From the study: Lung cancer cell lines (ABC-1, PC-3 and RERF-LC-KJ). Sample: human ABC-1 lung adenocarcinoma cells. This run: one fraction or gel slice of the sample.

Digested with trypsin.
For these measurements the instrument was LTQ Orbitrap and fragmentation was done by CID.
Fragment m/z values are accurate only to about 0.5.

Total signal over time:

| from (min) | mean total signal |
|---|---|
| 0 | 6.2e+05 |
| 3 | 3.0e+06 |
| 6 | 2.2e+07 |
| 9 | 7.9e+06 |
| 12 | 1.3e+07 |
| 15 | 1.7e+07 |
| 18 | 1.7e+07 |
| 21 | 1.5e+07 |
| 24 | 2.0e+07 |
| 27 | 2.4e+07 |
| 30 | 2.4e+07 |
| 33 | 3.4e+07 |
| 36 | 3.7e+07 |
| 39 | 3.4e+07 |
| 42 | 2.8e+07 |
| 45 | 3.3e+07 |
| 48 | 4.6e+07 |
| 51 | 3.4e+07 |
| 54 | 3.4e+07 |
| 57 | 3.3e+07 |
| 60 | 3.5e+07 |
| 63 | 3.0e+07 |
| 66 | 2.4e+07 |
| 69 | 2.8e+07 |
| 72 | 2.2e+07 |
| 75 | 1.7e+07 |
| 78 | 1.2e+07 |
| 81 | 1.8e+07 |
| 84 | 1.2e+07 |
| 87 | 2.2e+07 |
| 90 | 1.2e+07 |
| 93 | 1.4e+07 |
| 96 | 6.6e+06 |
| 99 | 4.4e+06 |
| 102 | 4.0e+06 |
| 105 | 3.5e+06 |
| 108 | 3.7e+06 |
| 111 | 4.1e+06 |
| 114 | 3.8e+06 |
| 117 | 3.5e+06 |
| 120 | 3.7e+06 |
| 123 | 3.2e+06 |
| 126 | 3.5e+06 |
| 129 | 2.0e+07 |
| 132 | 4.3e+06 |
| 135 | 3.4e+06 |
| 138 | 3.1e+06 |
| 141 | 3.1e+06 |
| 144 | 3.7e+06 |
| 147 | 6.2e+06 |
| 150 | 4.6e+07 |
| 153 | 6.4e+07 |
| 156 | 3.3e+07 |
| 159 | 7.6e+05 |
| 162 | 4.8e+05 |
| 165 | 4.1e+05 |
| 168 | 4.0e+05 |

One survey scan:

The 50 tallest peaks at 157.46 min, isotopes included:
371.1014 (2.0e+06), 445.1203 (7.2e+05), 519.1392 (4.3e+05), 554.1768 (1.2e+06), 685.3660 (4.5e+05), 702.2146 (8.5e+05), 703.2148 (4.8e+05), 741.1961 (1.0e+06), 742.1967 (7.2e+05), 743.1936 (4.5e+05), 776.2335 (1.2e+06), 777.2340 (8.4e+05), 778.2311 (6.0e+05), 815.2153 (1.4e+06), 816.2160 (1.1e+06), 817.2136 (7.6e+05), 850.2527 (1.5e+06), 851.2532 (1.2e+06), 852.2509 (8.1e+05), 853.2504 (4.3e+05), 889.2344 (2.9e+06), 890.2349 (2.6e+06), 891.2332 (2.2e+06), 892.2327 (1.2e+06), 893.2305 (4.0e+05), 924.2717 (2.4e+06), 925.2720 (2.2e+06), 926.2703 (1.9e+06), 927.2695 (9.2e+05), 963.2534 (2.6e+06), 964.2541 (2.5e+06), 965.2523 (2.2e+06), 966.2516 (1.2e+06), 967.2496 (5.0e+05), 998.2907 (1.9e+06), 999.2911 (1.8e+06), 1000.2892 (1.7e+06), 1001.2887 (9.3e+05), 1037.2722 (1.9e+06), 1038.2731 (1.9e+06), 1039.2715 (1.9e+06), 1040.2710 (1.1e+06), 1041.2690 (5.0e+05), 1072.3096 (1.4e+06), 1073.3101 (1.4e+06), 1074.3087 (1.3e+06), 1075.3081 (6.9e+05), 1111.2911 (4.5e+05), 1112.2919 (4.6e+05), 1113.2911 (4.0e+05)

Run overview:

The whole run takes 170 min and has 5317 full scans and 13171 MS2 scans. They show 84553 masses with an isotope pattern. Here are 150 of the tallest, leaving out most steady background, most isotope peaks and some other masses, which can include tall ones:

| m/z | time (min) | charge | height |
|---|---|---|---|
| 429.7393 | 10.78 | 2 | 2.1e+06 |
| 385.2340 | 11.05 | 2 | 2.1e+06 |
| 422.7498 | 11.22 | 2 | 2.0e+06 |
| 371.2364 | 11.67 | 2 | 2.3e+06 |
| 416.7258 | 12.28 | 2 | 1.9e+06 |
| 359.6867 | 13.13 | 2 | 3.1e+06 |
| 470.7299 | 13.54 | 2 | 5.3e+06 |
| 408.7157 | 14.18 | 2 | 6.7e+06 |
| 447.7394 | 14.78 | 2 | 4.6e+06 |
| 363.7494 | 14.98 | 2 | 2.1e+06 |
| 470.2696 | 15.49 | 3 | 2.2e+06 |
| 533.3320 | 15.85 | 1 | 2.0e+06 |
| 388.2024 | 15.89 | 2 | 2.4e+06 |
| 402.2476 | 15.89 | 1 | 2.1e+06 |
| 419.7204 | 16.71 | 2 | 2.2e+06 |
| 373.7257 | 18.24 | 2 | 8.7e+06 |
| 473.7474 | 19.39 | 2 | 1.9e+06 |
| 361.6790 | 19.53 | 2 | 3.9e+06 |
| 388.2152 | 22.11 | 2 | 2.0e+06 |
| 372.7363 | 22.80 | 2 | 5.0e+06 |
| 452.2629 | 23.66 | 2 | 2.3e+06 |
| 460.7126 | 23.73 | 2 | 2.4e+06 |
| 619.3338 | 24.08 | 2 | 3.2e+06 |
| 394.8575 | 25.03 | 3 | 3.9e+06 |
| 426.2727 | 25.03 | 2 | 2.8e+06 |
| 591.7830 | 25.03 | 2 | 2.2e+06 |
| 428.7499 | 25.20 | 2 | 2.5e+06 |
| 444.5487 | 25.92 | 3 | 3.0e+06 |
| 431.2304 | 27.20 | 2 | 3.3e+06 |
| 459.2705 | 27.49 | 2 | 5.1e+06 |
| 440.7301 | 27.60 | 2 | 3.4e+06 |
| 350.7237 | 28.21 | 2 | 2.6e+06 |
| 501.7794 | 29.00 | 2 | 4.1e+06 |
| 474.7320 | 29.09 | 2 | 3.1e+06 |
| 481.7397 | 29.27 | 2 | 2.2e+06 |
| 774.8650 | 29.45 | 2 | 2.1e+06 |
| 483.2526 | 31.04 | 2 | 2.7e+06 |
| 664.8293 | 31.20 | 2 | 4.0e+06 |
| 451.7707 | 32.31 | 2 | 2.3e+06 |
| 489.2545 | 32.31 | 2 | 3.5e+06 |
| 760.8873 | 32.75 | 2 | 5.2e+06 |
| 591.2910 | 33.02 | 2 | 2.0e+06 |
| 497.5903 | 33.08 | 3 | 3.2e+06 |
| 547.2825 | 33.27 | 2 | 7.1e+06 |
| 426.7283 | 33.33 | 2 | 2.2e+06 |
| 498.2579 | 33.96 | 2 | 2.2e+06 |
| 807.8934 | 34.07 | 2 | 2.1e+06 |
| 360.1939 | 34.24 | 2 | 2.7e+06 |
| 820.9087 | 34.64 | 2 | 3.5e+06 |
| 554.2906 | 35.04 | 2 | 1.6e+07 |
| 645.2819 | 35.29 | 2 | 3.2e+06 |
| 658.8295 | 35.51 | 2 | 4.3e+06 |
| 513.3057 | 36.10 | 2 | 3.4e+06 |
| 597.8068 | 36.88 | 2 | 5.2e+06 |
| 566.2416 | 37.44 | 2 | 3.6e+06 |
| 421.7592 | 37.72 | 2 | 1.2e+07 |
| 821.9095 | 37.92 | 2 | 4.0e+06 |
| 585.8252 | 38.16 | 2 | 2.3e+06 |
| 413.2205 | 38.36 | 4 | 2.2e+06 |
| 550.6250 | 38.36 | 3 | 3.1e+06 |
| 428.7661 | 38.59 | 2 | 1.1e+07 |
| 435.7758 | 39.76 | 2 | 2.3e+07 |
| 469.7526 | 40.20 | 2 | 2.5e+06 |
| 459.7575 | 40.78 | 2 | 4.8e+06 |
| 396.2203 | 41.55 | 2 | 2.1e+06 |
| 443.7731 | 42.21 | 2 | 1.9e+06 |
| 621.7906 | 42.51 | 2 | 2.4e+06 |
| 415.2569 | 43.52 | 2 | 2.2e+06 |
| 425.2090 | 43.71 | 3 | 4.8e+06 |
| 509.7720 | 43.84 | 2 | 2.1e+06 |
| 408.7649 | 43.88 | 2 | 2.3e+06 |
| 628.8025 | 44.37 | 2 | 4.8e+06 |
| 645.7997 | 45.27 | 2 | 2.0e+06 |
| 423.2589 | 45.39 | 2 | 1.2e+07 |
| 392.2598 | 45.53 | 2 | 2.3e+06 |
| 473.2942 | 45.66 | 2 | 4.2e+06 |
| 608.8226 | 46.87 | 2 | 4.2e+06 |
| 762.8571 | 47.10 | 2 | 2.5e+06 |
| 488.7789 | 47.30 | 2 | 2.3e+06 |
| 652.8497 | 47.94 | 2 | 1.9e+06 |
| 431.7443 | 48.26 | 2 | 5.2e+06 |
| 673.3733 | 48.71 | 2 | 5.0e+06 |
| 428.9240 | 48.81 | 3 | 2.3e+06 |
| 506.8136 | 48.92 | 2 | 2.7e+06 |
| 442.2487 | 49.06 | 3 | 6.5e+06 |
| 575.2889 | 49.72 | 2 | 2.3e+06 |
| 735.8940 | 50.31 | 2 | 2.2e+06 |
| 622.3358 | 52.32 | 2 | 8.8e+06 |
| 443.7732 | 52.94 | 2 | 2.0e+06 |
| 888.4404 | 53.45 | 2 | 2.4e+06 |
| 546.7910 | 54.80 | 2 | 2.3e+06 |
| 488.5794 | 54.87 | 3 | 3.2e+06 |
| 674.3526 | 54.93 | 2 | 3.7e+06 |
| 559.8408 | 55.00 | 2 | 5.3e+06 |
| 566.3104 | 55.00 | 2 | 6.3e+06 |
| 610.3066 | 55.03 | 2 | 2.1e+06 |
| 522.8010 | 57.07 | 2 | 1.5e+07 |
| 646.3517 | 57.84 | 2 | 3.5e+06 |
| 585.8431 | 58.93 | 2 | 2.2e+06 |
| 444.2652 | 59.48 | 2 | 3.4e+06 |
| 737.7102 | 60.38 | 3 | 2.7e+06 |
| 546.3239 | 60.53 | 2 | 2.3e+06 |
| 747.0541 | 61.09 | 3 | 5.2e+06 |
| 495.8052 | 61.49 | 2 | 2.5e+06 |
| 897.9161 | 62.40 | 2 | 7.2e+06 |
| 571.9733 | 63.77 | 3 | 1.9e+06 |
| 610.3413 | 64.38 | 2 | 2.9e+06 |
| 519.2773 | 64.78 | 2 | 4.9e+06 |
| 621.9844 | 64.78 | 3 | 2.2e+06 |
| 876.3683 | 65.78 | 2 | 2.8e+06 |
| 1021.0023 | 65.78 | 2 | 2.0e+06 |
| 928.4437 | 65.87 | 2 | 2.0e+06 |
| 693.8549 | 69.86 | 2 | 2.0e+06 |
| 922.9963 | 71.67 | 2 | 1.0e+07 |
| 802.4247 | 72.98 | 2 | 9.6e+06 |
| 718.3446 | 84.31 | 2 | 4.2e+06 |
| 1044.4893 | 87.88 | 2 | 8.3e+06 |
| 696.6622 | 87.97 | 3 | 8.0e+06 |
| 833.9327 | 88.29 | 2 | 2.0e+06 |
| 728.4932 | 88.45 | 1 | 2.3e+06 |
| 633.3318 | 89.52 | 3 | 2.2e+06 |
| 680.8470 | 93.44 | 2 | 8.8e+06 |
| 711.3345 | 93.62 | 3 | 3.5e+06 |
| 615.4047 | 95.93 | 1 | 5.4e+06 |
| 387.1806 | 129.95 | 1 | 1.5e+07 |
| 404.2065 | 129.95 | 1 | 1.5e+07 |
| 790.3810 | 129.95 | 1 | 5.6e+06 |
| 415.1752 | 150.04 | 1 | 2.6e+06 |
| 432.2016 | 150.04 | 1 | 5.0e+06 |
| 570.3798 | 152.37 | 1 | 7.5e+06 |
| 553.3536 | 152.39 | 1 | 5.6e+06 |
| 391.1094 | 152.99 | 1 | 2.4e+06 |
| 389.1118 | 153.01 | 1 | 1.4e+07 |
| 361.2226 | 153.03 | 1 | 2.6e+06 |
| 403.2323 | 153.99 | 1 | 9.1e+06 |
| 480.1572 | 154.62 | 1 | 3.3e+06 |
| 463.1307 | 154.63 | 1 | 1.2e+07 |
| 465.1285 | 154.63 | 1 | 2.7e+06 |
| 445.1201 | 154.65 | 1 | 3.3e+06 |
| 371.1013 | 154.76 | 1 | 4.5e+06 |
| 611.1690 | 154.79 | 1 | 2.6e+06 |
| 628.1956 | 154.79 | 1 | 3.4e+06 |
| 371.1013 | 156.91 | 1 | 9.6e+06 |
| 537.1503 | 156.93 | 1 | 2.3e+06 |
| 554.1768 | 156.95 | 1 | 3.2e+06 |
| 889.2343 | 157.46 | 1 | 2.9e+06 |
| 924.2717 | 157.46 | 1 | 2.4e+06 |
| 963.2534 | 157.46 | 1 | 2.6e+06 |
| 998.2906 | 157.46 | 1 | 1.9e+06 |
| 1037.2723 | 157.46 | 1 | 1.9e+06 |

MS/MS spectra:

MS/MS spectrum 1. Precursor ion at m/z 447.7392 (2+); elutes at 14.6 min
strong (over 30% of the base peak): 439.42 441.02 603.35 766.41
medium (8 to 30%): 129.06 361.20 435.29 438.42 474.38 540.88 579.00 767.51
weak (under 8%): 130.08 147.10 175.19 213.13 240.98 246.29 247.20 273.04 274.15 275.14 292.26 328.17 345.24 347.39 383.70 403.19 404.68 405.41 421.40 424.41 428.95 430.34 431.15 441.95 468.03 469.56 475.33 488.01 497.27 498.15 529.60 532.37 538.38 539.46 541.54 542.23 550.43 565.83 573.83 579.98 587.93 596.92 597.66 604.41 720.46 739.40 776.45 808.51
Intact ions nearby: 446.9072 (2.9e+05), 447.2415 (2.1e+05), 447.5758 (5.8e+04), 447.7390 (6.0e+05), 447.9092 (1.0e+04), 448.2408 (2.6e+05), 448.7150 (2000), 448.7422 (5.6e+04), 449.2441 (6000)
Assignments: 175.19 y1 +R, 246.29 y2 +A, 345.24 y3 +V, 474.38 y4 +E, 603.35 y5 +E, 766.41 y6 +Y, 292.26 b2 +KY, 720.46 b6, 275.14 b2-NH3, 438.42 precursor-H2O++, 475.33 y4 isotope, 604.41 y5 isotope, 767.51 y6 isotope
Peptide call: KYEEVAR [firm]
Protein: Tropomyosin alpha-4 chain (TPM4, P67936) (or a close relative)

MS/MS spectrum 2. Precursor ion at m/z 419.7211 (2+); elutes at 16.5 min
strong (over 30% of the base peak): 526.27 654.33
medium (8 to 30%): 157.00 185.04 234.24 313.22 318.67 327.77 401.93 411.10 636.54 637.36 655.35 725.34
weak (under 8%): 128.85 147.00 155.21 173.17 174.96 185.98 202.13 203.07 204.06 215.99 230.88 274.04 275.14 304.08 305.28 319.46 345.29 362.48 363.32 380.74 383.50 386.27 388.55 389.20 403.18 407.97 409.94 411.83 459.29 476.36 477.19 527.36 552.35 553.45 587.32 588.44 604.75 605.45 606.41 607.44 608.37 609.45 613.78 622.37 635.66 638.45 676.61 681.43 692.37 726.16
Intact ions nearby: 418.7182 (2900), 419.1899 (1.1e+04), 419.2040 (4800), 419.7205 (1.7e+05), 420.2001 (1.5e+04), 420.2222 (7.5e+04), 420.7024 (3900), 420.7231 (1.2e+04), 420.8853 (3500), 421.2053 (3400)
Assignments: 234.24 y2 +SK, 526.27 y4 +YE, 654.33 y5 +Q, 327.77 y5++, 725.34 y6 +A, 185.04 b2 +LA, 313.22 b3 +Q, 476.36 b4 +Y, 605.45 b5 +E, 345.29 y3-H2O, 318.67 y5-H2O++, 157.00 a2, 527.36 y4 isotope, 606.41 b5 isotope, 655.35 y5 isotope, 726.16 y6 isotope
Peptide call: LAQYESK [firm]
Protein: Elongation factor 1-beta (EEF1B2, P24534)

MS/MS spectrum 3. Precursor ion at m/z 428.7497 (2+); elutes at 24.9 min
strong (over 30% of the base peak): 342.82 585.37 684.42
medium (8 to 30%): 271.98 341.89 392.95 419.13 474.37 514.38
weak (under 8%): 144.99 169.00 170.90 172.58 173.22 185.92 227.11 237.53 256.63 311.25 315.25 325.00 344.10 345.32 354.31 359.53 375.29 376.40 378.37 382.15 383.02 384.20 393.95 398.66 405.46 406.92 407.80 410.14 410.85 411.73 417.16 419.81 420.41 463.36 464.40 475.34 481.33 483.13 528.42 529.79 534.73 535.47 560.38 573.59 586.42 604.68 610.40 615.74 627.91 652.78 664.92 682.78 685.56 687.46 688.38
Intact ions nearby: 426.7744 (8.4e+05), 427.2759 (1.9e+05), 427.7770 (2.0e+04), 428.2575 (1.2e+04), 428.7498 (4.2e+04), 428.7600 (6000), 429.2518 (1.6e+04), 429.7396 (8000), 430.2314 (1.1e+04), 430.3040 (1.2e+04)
Assignments: 514.38 y4, 585.37 y5 +A, 684.42 y6 +V, 342.82 y6++, 173.22 b2 +TA, 271.98 b3 +V, 535.47 b6-H2O, 144.99 a2, 419.81 precursor-H2O++, 586.42 y5 isotope, 685.56 y6 isotope
Peptide call: TAVAPIER [firm]
Protein: ADP/ATP translocase 2 (SLC25A5, P05141) (or a close relative)

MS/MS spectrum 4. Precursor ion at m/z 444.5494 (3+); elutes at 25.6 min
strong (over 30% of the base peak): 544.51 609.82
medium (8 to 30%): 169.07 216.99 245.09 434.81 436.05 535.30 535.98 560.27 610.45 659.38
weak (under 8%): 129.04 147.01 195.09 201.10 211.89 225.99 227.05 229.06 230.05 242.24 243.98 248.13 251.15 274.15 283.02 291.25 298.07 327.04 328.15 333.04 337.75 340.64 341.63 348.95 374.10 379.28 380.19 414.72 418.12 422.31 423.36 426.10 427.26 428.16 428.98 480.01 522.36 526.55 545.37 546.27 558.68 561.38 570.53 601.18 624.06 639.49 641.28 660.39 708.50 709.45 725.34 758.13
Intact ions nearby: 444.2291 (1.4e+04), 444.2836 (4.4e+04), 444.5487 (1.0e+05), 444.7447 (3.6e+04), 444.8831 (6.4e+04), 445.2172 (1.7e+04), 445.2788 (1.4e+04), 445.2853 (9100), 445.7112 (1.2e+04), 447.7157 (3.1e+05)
Assignments: 708.50 y8, 423.36 y9++ +H, 480.01 y10++ +L, 544.51 y11++ +E, 609.82 y12++ +M, 245.09 b2 +LM, 374.10 b3 +E, 535.30 y11-H2O++, 216.99 a2, 709.45 y8 isotope
Peptide call: LMELHGEGSSSGK [firm]
Protein: Small ribosomal subunit protein eS1 (RPS3A, P61247)

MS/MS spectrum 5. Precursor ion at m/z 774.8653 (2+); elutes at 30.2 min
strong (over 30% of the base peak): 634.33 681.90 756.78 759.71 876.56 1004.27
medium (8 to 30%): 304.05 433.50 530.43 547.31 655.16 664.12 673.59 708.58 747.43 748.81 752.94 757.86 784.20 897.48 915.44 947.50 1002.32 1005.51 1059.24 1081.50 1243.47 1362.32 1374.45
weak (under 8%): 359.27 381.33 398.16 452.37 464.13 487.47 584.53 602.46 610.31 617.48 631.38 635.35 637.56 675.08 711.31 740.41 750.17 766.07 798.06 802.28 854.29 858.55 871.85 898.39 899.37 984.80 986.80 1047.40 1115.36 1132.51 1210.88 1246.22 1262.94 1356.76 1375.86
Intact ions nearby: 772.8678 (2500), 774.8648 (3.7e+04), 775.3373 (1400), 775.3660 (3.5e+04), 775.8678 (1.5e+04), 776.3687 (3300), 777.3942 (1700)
Assignments: 304.05 y2 +ER, 433.50 y3 +E, 547.31 y4 +N, 634.33 y5 +S, 747.43 y6 +L, 876.56 y7 +E, 947.50 y8 +A, 1004.27 y9 +G, 1132.51 y10 +Q, 631.38 y11++ +E, 681.90 y12++ +T, 602.46 b6, 802.28 b8 +AE, 915.44 b9 +L, 1002.32 b10 +S, 1374.45 b13 +NEE, 858.55 y7-H2O, 1243.47 y11-H2O, 655.16 b7-H2O, 784.20 b8-H2O, 897.48 b9-H2O, 1356.76 b13-H2O, 766.07 precursor-H2O++, 635.35 y5 isotope
Peptide call: SVTEQGAELSNEER [firm]
Protein: 14-3-3 protein zeta/delta (YWHAZ, P63104)

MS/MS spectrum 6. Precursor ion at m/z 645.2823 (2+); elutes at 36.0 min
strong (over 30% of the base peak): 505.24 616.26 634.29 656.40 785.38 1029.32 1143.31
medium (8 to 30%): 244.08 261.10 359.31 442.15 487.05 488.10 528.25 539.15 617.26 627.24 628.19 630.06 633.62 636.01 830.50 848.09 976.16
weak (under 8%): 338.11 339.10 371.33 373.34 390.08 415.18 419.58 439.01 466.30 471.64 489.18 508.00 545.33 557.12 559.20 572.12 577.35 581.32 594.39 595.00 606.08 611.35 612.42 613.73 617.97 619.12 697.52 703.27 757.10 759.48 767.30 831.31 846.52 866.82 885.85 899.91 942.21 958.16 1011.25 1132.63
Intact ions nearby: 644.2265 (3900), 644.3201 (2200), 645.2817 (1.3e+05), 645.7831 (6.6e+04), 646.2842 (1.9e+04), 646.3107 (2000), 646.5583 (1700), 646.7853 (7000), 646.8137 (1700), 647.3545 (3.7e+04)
Assignments: 261.10 y2 +NQ, 390.08 y3 +E, 505.24 y4 +D, 634.29 y5 +E, 848.09 y7 +DV, 976.16 y8 +Q, 442.15 b4, 557.12 b5 +D, 656.40 b6 +V, 785.38 b7 +E, 1029.32 b9 +DE, 1143.31 b10 +N, 244.08 y2-NH3, 487.05 y4-H2O, 539.15 b5-H2O, 767.30 b7-H2O, 1011.25 b9-H2O, 636.01 precursor-H2O++
Peptide call: EALQDVEDENQ [firm]
Protein: 14-3-3 protein epsilon (YWHAE, P62258)

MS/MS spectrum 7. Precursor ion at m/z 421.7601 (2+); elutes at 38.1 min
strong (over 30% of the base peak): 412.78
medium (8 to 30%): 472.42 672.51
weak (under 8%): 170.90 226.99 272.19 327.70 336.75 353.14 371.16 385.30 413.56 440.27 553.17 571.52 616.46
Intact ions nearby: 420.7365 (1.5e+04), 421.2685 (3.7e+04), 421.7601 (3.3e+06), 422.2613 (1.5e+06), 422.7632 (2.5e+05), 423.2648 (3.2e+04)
Assignments: 385.30 y3 +LPR, 472.42 y4 +S, 672.51 y6 +TV, 336.75 y6++, 371.16 b4, 327.70 y6-H2O++, 353.14 b4-H2O, 440.27 b5-H2O, 412.78 precursor-H2O++
Peptide call: VATVSLPR [firm]
Protein: Trypsin (P00761, Sus scrofa), a common contaminant

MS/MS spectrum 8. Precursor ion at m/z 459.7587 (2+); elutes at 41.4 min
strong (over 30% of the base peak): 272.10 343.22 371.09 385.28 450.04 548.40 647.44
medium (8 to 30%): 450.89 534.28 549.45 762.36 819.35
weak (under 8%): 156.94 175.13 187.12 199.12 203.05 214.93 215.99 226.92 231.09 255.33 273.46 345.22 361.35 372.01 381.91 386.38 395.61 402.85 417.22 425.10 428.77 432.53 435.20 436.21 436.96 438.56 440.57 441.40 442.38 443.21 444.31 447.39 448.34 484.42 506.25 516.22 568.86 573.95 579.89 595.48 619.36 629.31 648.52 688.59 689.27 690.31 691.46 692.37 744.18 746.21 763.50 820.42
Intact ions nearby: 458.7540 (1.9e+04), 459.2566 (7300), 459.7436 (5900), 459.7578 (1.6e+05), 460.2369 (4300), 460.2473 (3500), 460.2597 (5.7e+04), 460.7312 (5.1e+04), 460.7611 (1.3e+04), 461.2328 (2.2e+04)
Assignments: 175.13 y1 +R, 385.28 y3 +IP, 548.40 y4 +Y, 647.44 y5 +V, 762.36 y6 +D, 819.35 y7 +G, 371.09 b4, 534.28 b5 +Y, 516.22 b5-H2O, 272.10 y2 or b3, 372.01 b4 isotope, 386.38 y3 isotope, 549.45 y4 isotope, 648.52 y5 isotope, 763.50 y6 isotope, 820.42 y7 isotope
Peptide call: VGDVYIPR [firm]
Protein: Serine/arginine-rich splicing factor 2 (SRSF2, Q01130) (or a close relative)

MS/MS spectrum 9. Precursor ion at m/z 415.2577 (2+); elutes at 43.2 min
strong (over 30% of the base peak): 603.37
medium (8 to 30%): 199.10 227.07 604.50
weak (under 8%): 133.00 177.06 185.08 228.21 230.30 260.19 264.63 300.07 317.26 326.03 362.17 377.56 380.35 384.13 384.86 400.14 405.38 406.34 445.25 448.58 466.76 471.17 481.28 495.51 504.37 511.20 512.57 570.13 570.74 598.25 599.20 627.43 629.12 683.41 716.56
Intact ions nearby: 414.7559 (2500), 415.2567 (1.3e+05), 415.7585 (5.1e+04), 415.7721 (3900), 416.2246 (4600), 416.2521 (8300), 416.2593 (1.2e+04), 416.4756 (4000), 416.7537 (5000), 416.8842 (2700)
Assignments: 260.19 y2 +LK, 504.37 y4 +DE, 603.37 y5 +V, 716.56 y6 +I, 227.07 b2 +II, 570.13 b5 +VDE, 683.41 b6 +L, 199.10 a2, 604.50 y5 isotope
Peptide call: IIVDELK [good]
Protein: Small ribosomal subunit protein RACK1 (RACK1, P63244)

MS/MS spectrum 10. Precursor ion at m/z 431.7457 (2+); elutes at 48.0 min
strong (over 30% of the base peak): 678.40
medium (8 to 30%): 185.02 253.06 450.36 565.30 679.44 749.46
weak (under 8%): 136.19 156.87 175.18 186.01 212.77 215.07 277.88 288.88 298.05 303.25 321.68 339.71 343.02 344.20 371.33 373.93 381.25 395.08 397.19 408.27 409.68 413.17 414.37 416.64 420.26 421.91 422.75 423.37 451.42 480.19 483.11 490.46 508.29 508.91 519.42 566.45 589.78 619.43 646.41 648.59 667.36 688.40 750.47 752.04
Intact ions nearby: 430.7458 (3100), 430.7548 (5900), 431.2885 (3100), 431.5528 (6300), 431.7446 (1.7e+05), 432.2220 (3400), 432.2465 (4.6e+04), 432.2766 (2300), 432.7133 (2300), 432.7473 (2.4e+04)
Assignments: 175.18 y1 +R, 303.25 y2 +Q, 450.36 y3 +F, 565.30 y4 +D, 678.40 y5 +L, 339.71 y5++, 749.46 y6 +A, 185.02 b2 +IA, 413.17 b4 +LD, 451.42 y3 isotope, 566.45 y4 isotope, 679.44 y5 isotope, 750.47 y6 isotope
Peptide call: IALDFQR [firm]
Protein: Galectin-3 (LGALS3, P17931)

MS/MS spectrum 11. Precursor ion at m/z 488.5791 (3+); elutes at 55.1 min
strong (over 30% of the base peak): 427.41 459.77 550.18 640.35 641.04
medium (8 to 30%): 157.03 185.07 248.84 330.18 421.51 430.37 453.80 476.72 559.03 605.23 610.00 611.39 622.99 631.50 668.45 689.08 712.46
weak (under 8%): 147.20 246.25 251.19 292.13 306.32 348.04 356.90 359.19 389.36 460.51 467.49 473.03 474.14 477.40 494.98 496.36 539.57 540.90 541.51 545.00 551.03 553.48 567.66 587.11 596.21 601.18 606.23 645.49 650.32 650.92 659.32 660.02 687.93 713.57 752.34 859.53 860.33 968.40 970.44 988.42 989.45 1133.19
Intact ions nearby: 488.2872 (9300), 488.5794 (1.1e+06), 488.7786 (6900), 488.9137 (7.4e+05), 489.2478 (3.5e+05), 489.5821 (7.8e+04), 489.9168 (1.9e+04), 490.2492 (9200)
Assignments: 147.20 y1 +K, 246.25 y2 +V, 359.19 y3 +L, 496.36 y4 +H, 248.84 y4++, 611.39 y5 +D, 306.32 y5++, 712.46 y6 +T, 356.90 y6++, 859.53 y7 +F, 430.37 y7++, 988.42 y8 +E, 494.98 y8++, 559.03 y9++ +Q, 640.35 y10++ +Y, 689.08 y11++ +P, 459.77 y11+++, 185.07 b2 +SP, 605.23 b5 +YQE, 752.34 b6 +F, 968.40 b8 +TD, 553.48 b9++ +H, 610.00 b10++ +L, 659.32 b11++ +V, 631.50 y10-H2O++, 453.80 y11-H2O+++, 330.18 b3-H2O, 157.03 a2, 427.41 b7++ or y10+++, 550.18 y9-H2O++ or y9-NH3++, 606.23 b5 isotope, 713.57 y6 isotope, 989.45 y8 isotope
Peptide call: SPYQEFTDHLVK [firm]
Protein: Small ribosomal subunit protein uS5 (RPS2, P15880)

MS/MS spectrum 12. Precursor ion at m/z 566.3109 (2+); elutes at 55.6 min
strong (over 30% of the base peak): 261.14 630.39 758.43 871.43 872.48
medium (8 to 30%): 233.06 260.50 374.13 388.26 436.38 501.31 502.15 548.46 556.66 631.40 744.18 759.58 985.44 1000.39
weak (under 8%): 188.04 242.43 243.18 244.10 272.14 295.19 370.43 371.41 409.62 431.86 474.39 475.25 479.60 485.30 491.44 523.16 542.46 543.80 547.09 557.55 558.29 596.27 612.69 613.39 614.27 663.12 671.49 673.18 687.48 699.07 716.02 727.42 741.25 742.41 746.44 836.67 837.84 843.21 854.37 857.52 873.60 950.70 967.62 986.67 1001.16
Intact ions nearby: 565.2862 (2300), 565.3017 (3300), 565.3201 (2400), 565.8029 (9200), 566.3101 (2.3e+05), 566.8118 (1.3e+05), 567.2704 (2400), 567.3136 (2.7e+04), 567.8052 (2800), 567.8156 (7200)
Assignments: 388.26 y3 +QLK, 501.31 y4 +I, 630.39 y5 +E, 758.43 y6 +Q, 871.43 y7 +L, 436.38 y7++, 1000.39 y8 +E, 261.14 b2 +ME, 374.13 b3 +L, 744.18 b6 +QEI, 985.44 b8 +QL, 485.30 b4-NH3, 614.27 b5-NH3, 727.42 b6-NH3, 967.62 b8-H2O, 233.06 a2, 759.58 y6 isotope
Peptide call: MELQEIQLK [tentative]; else MEIQEIQLK [tentative]
Protein: Isoform 2 of Tropomyosin alpha-3 chain (TPM3, P06753-2) (or a close relative)

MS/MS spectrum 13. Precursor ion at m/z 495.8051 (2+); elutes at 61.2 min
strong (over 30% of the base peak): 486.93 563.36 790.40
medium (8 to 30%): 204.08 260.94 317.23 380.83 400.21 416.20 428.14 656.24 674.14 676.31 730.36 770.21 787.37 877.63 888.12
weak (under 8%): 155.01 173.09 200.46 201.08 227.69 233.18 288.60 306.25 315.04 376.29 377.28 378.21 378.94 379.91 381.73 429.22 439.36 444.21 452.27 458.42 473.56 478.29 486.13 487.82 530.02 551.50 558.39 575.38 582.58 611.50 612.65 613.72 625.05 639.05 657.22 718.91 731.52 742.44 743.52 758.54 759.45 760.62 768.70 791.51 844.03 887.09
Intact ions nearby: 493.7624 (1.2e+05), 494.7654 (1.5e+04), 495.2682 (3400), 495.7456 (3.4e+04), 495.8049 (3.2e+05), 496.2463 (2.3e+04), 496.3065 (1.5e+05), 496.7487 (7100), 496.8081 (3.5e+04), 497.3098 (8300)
Assignments: 204.08 y2 +GK, 317.23 y3 +I, 416.20 y4 +V, 563.36 y5 +F, 676.31 y6 +I, 790.40 y7 +N, 877.63 y8 +S, 201.08 b2 +LS, 315.04 b3 +N, 428.14 b4 +I, 575.38 b5 +F, 674.14 b6 +V, 787.37 b7 +I, 656.24 b6-H2O, 173.09 a2, 400.21 a4, 486.93 precursor-H2O++, 429.22 b4 isotope, 791.51 y7 isotope
Peptide call: LSNIFVIGK [firm]
Protein: Small ribosomal subunit protein eS4, X isoform (RPS4X, P62701)

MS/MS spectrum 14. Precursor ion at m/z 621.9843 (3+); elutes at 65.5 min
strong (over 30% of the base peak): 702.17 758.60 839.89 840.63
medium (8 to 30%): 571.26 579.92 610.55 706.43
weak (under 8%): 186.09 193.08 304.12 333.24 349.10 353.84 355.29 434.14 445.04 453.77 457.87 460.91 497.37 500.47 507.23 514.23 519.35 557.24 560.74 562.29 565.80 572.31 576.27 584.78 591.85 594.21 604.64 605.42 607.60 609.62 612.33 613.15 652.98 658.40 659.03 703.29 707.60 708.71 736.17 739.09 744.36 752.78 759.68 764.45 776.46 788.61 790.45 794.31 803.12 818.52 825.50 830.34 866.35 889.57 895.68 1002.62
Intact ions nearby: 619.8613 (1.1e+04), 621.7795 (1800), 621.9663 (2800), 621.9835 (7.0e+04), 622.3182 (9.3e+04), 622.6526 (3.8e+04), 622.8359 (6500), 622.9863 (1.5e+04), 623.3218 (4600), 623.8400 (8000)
Assignments: 706.43 y6, 658.40 y11++, 702.17 y12++ +S, 758.60 y13++ +I, 839.89 y14++ +Y, 186.09 b2 +GQ, 349.10 b3 +Y, 579.92 b10++, 571.26 b10-NH3++ or b10-H2O++, 707.60 y6 isotope
Peptide call: GQYISPFHDIPIYADK [good]
Protein: Inorganic pyrophosphatase (PPA1, Q15181)

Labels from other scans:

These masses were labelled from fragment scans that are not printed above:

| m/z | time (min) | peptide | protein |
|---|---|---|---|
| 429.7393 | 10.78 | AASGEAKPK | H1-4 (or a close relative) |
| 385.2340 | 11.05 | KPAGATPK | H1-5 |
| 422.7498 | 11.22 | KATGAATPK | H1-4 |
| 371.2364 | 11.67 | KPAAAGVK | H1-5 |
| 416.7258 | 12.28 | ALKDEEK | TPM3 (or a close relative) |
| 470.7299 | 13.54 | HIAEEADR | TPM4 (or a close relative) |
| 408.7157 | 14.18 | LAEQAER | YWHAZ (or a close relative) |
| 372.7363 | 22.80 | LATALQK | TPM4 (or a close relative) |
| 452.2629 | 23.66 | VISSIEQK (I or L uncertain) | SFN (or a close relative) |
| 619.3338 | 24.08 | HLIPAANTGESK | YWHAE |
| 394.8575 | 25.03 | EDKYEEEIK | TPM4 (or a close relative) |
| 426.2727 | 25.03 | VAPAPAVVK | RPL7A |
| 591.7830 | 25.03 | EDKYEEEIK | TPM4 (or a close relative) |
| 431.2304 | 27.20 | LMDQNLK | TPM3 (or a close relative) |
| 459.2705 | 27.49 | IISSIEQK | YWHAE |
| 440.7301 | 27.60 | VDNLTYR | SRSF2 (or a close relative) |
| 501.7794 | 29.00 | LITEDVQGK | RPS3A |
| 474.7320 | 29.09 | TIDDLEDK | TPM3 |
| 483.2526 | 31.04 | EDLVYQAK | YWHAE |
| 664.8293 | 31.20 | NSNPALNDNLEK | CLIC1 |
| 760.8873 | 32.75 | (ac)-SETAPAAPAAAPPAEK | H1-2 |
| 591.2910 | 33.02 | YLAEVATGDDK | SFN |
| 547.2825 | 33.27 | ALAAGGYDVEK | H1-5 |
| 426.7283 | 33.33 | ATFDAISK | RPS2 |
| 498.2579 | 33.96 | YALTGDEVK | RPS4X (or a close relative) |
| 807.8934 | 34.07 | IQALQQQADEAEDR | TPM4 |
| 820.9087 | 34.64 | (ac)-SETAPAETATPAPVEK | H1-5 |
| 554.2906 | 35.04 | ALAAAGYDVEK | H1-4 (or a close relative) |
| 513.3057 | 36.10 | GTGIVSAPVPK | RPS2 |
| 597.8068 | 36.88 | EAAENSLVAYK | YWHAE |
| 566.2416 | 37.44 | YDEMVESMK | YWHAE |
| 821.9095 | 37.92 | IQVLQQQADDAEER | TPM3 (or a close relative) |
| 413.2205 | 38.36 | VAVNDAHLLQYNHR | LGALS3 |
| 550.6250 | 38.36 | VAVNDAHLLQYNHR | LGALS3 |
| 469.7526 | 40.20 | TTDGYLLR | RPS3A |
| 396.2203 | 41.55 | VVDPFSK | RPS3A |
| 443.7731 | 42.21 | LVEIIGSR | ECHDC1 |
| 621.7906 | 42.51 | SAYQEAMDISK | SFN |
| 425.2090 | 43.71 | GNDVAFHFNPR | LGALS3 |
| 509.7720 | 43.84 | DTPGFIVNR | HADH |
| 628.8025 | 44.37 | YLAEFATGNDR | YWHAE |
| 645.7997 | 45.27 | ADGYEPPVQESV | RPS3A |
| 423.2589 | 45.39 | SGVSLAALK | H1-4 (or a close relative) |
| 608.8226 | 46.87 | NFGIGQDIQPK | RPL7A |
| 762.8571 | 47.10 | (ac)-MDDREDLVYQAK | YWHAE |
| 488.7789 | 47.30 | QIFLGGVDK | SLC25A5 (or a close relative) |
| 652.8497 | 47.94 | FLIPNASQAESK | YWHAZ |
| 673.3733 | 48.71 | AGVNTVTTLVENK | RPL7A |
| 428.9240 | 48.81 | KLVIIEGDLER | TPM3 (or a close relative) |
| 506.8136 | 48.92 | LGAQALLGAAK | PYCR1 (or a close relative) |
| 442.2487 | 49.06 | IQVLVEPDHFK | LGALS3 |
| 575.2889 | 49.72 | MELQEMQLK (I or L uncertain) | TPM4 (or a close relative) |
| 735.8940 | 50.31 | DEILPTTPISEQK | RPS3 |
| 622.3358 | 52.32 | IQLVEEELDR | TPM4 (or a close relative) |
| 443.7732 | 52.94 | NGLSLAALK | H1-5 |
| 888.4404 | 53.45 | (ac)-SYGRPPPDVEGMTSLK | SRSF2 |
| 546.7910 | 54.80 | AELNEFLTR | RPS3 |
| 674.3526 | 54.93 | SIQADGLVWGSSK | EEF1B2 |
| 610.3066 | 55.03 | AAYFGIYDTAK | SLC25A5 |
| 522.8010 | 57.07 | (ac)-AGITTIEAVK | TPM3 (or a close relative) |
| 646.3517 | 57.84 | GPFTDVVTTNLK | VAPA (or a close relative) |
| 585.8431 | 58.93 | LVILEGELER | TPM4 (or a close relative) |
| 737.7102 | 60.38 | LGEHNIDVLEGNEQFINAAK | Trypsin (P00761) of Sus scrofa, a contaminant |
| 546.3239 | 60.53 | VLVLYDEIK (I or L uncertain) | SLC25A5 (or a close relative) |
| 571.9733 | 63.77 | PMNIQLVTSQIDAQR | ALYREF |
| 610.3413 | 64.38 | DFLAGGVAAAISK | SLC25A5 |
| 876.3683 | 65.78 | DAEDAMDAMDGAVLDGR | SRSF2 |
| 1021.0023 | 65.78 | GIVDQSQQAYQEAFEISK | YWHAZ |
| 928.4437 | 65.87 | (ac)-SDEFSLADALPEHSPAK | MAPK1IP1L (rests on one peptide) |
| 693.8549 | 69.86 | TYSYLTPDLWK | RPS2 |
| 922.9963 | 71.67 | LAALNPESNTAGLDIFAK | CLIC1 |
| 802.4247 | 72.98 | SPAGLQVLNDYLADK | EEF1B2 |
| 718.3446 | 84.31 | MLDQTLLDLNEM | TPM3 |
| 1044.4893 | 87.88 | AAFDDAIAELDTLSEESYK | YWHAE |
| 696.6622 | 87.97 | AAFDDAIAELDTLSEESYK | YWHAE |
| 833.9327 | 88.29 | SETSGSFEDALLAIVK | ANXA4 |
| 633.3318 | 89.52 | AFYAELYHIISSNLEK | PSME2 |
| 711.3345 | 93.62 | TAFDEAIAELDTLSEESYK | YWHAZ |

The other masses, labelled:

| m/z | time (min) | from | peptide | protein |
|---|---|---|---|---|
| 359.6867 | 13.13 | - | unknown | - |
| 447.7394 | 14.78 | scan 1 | KYEEVAR | TPM4 (or a close relative) |
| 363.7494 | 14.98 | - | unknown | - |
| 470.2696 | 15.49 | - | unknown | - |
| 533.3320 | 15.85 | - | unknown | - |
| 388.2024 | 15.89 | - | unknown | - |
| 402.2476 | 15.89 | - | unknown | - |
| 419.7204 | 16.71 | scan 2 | LAQYESK | EEF1B2 |
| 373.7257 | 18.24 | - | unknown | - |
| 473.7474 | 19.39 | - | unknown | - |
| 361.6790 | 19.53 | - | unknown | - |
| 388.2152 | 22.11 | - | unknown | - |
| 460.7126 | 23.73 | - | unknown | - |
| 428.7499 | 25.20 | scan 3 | TAVAPIER | SLC25A5 (or a close relative) |
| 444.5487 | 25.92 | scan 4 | LMELHGEGSSSGK | RPS3A |
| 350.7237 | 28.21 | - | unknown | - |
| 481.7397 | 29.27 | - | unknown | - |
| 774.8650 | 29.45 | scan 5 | SVTEQGAELSNEER | YWHAZ |
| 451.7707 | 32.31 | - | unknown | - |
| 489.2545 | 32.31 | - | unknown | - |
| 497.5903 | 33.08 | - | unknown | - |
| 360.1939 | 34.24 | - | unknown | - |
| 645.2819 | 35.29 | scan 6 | EALQDVEDENQ | YWHAE |
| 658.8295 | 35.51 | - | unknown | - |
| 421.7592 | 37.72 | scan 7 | VATVSLPR | Trypsin (P00761) of Sus scrofa, a contaminant |
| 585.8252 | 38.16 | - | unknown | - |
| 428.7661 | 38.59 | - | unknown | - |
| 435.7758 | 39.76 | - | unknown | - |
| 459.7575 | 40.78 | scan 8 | VGDVYIPR | SRSF2 (or a close relative) |
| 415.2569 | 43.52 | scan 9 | IIVDELK | RACK1 |
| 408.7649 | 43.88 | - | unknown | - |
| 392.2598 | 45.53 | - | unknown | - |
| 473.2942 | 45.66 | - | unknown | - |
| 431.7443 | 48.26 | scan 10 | IALDFQR | LGALS3 |
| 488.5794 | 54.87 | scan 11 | SPYQEFTDHLVK | RPS2 |
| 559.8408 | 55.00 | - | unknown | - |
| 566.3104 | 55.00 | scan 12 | MELQEIQLK (I or L uncertain) | TPM3 (or a close relative) |
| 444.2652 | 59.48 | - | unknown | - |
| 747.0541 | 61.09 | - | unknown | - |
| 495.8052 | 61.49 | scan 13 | LSNIFVIGK | RPS4X |
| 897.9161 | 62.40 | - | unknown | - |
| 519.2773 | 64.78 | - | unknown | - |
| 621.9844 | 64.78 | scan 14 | GQYISPFHDIPIYADK | PPA1 |
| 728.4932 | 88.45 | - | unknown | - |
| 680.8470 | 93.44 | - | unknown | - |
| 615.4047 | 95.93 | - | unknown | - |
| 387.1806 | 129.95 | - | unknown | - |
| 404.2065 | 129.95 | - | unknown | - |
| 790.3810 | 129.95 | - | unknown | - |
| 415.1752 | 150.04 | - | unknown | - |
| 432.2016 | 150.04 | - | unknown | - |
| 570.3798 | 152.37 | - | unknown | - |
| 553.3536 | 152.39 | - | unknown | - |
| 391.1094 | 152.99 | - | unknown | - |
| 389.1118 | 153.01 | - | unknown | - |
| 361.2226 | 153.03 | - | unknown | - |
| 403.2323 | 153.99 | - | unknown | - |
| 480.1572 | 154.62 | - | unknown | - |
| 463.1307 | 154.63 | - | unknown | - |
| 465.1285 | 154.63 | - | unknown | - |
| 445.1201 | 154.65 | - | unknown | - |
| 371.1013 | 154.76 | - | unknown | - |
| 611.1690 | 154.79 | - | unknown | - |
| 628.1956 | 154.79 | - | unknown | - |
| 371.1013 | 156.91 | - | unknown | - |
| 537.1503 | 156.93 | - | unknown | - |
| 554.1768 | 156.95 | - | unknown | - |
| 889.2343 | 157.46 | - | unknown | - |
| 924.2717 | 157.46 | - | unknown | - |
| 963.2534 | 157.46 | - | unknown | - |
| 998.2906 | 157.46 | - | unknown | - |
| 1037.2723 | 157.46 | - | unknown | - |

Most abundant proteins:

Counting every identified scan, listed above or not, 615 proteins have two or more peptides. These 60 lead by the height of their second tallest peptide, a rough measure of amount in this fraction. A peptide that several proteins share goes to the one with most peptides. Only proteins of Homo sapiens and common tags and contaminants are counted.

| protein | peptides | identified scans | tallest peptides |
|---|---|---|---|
| 14-3-3 protein zeta/delta (YWHAZ, P63104) | 20 | 64 | 2.7e+07 1.2e+07 6.7e+06 |
| Histone H1.4 (H1-4, P10412) | 11 | 38 | 1.6e+07 1.2e+07 1.2e+07 |
| Isoform 2 of Tropomyosin alpha-3 chain (TPM3, P06753-2) | 13 | 38 | 1.5e+07 6.3e+06 4.2e+06 |
| Histone H1.5 (H1-5, P16401) | 8 | 20 | 7.1e+06 6.1e+06 3.5e+06 |
| Tropomyosin alpha-4 chain (TPM4, P67936) | 21 | 46 | 8.8e+06 5.3e+06 5.0e+06 |
| 14-3-3 protein epsilon (YWHAE, P62258) | 15 | 81 | 8.3e+06 5.2e+06 5.1e+06 |
| Galectin-3 (LGALS3, P17931) | 18 | 49 | 6.5e+06 5.2e+06 4.8e+06 |
| Large ribosomal subunit protein eL8 (RPL7A, P62424) | 11 | 25 | 5.0e+06 4.2e+06 2.8e+06 |
| Histone H1.2 (H1-2, P16403) | 3 | 10 | 5.2e+06 4.1e+06 3.9e+05 |
| Chloride intracellular channel protein 1 (CLIC1, O00299) | 15 | 34 | 1.0e+07 4.0e+06 3.1e+06 |
| Elongation factor 1-beta (EEF1B2, P24534) | 8 | 35 | 9.6e+06 3.7e+06 2.2e+06 |
| Small ribosomal subunit protein uS5 (RPS2, P15880) | 12 | 33 | 3.9e+06 3.4e+06 3.2e+06 |
| Serine/arginine-rich splicing factor 2 (SRSF2, Q01130) | 5 | 23 | 4.8e+06 3.4e+06 2.8e+06 |
| Small ribosomal subunit protein eS1 (RPS3A, P61247) | 17 | 56 | 4.1e+06 3.0e+06 2.5e+06 |
| THO complex subunit 4 (ALYREF, Q86V81) | 13 | 31 | 3.7e+06 2.8e+06 1.9e+06 |
| Trypsin (P00761, Sus scrofa), a common contaminant | 10 | 32 | 1.2e+07 2.7e+06 1.2e+06 |
| ADP/ATP translocase 2 (SLC25A5, P05141) | 20 | 34 | 2.9e+06 2.5e+06 2.3e+06 |
| 14-3-3 protein sigma (SFN, P31947) | 16 | 28 | 2.4e+06 2.3e+06 2.0e+06 |
| Small ribosomal subunit protein uS3 (RPS3, P23396) | 17 | 39 | 2.3e+06 2.2e+06 1.8e+06 |
| Small ribosomal subunit protein eS4, X isoform (RPS4X, P62701) | 13 | 28 | 2.5e+06 2.2e+06 1.8e+06 |
| Glyceraldehyde-3-phosphate dehydrogenase (GAPDH, P04406) | 20 | 40 | 2.5e+06 1.9e+06 1.2e+06 |
| Complement component 1 Q subcomponent-binding protein, mitochondrial (C1QBP, Q07021) | 9 | 20 | 2.6e+06 1.9e+06 1.2e+06 |
| Proteasome subunit alpha type-1 (PSMA1, P25786) | 15 | 30 | 3.0e+06 1.8e+06 1.6e+06 |
| Heterogeneous nuclear ribonucleoproteins A2/B1 (HNRNPA2B1, P22626) | 16 | 32 | 1.7e+06 1.6e+06 1.2e+06 |
| Vesicle-associated membrane protein-associated protein A (VAPA, Q9P0L0) | 14 | 29 | 3.5e+06 1.6e+06 1.4e+06 |
| Clathrin light chain A (CLTA, P09496) | 4 | 7 | 1.7e+06 1.6e+06 9.0e+05 |
| Annexin A4 (ANXA4, P09525) | 20 | 39 | 2.0e+06 1.5e+06 1.5e+06 |
| Inorganic pyrophosphatase (PPA1, Q15181) | 19 | 39 | 2.2e+06 1.5e+06 1.3e+06 |
| Annexin A5 (ANXA5, P08758) | 21 | 37 | 1.9e+06 1.5e+06 1.4e+06 |
| Actin, cytoplasmic 2 (ACTG1, P63261) | 20 | 36 | 2.4e+06 1.5e+06 1.3e+06 |
| Electron transfer flavoprotein subunit alpha, mitochondrial (ETFA, P13804) | 13 | 32 | 1.6e+06 1.5e+06 1.4e+06 |
| Small ribosomal subunit protein RACK1 (RACK1, P63244) | 18 | 22 | 2.2e+06 1.5e+06 1.3e+06 |
| Pyrroline-5-carboxylate reductase 1, mitochondrial (PYCR1, P32322) | 21 | 38 | 2.7e+06 1.4e+06 1.1e+06 |
| Proteasome activator complex subunit 2 (PSME2, Q9UL46) | 17 | 37 | 2.2e+06 1.3e+06 1.3e+06 |
| Carbonyl reductase [NADPH] 1 (CBR1, P16152) | 15 | 28 | 1.4e+06 1.3e+06 1.2e+06 |
| Hydroxyacyl-coenzyme A dehydrogenase, mitochondrial (HADH, Q16836) | 20 | 32 | 2.1e+06 1.2e+06 7.2e+05 |
| Proteasome activator complex subunit 1 (PSME1, Q06323) | 13 | 28 | 2.7e+06 1.2e+06 1.1e+06 |
| Microtubule-associated protein RP/EB family member 1 (MAPRE1, Q15691) | 18 | 26 | 1.2e+06 1.2e+06 9.4e+05 |
| Annexin A3 (ANXA3, P12429) | 15 | 24 | 1.2e+06 1.2e+06 1.1e+06 |
| Non-selective voltage-gated ion channel VDAC1 (VDAC1, P21796) | 16 | 28 | 1.6e+06 1.1e+06 1.0e+06 |
| NADH-cytochrome b5 reductase 3 (CYB5R3, P00387) | 19 | 27 | 1.2e+06 1.1e+06 9.7e+05 |
| Alpha-enolase (ENO1, P06733) | 14 | 24 | 1.2e+06 1.1e+06 8.5e+05 |
| Thioredoxin-related transmembrane protein 1 (TMX1, Q9H3N1) | 11 | 16 | 1.3e+06 1.1e+06 1.0e+06 |
| Peptidyl-prolyl cis-trans isomerase FKBP3 (FKBP3, Q00688) | 8 | 15 | 1.1e+06 1.1e+06 1.0e+06 |
| 3-hydroxyisobutyrate dehydrogenase, mitochondrial (HIBADH, P31937) | 22 | 42 | 1.2e+06 1.0e+06 9.0e+05 |
| Non-selective voltage-gated ion channel VDAC2 (VDAC2, P45880) | 12 | 15 | 1.6e+06 1.0e+06 1.0e+06 |
| SAP domain-containing ribonucleoprotein (SARNP, P82979) | 6 | 7 | 1.1e+06 1.0e+06 9.9e+05 |
| Clathrin light chain B (CLTB, P09497) | 5 | 5 | 1.2e+06 1.0e+06 7.6e+05 |
| Ribosome maturation protein SBDS (SBDS, Q9Y3A5) | 12 | 13 | 1.1e+06 9.8e+05 7.7e+05 |
| 14-3-3 protein theta (YWHAQ, P27348) | 7 | 12 | 1.8e+06 9.4e+05 6.5e+05 |
| 14-3-3 protein gamma (YWHAG, P61981) | 8 | 13 | 1.4e+06 9.3e+05 8.8e+05 |
| Serine/arginine-rich splicing factor 7 (SRSF7, Q16629) | 4 | 7 | 9.5e+05 9.3e+05 8.8e+05 |
| Peroxiredoxin-1 (PRDX1, Q06830) | 8 | 10 | 9.2e+05 9.1e+05 6.5e+05 |
| F-actin-capping protein subunit beta (CAPZB, P47756) | 14 | 25 | 1.4e+06 8.8e+05 8.5e+05 |
| Vesicle-associated membrane protein-associated protein B/C (VAPB, O95292) | 10 | 15 | 1.5e+06 7.6e+05 5.5e+05 |
| U2 small nuclear ribonucleoprotein A' (SNRPA1, P09661) | 8 | 12 | 8.0e+05 7.4e+05 6.7e+05 |
| Heterogeneous nuclear ribonucleoprotein A1 (HNRNPA1, P09651) (or a close relative) | 10 | 16 | 1.0e+06 7.3e+05 5.7e+05 |
| Malate dehydrogenase, mitochondrial (MDH2, P40926) | 12 | 19 | 1.2e+06 7.1e+05 4.3e+05 |
| Triosephosphate isomerase (TPI1, P60174) | 12 | 17 | 9.5e+05 7.1e+05 5.3e+05 |
| ELAV-like protein 1 (ELAVL1, Q15717) | 15 | 19 | 8.3e+05 7.0e+05 6.0e+05 |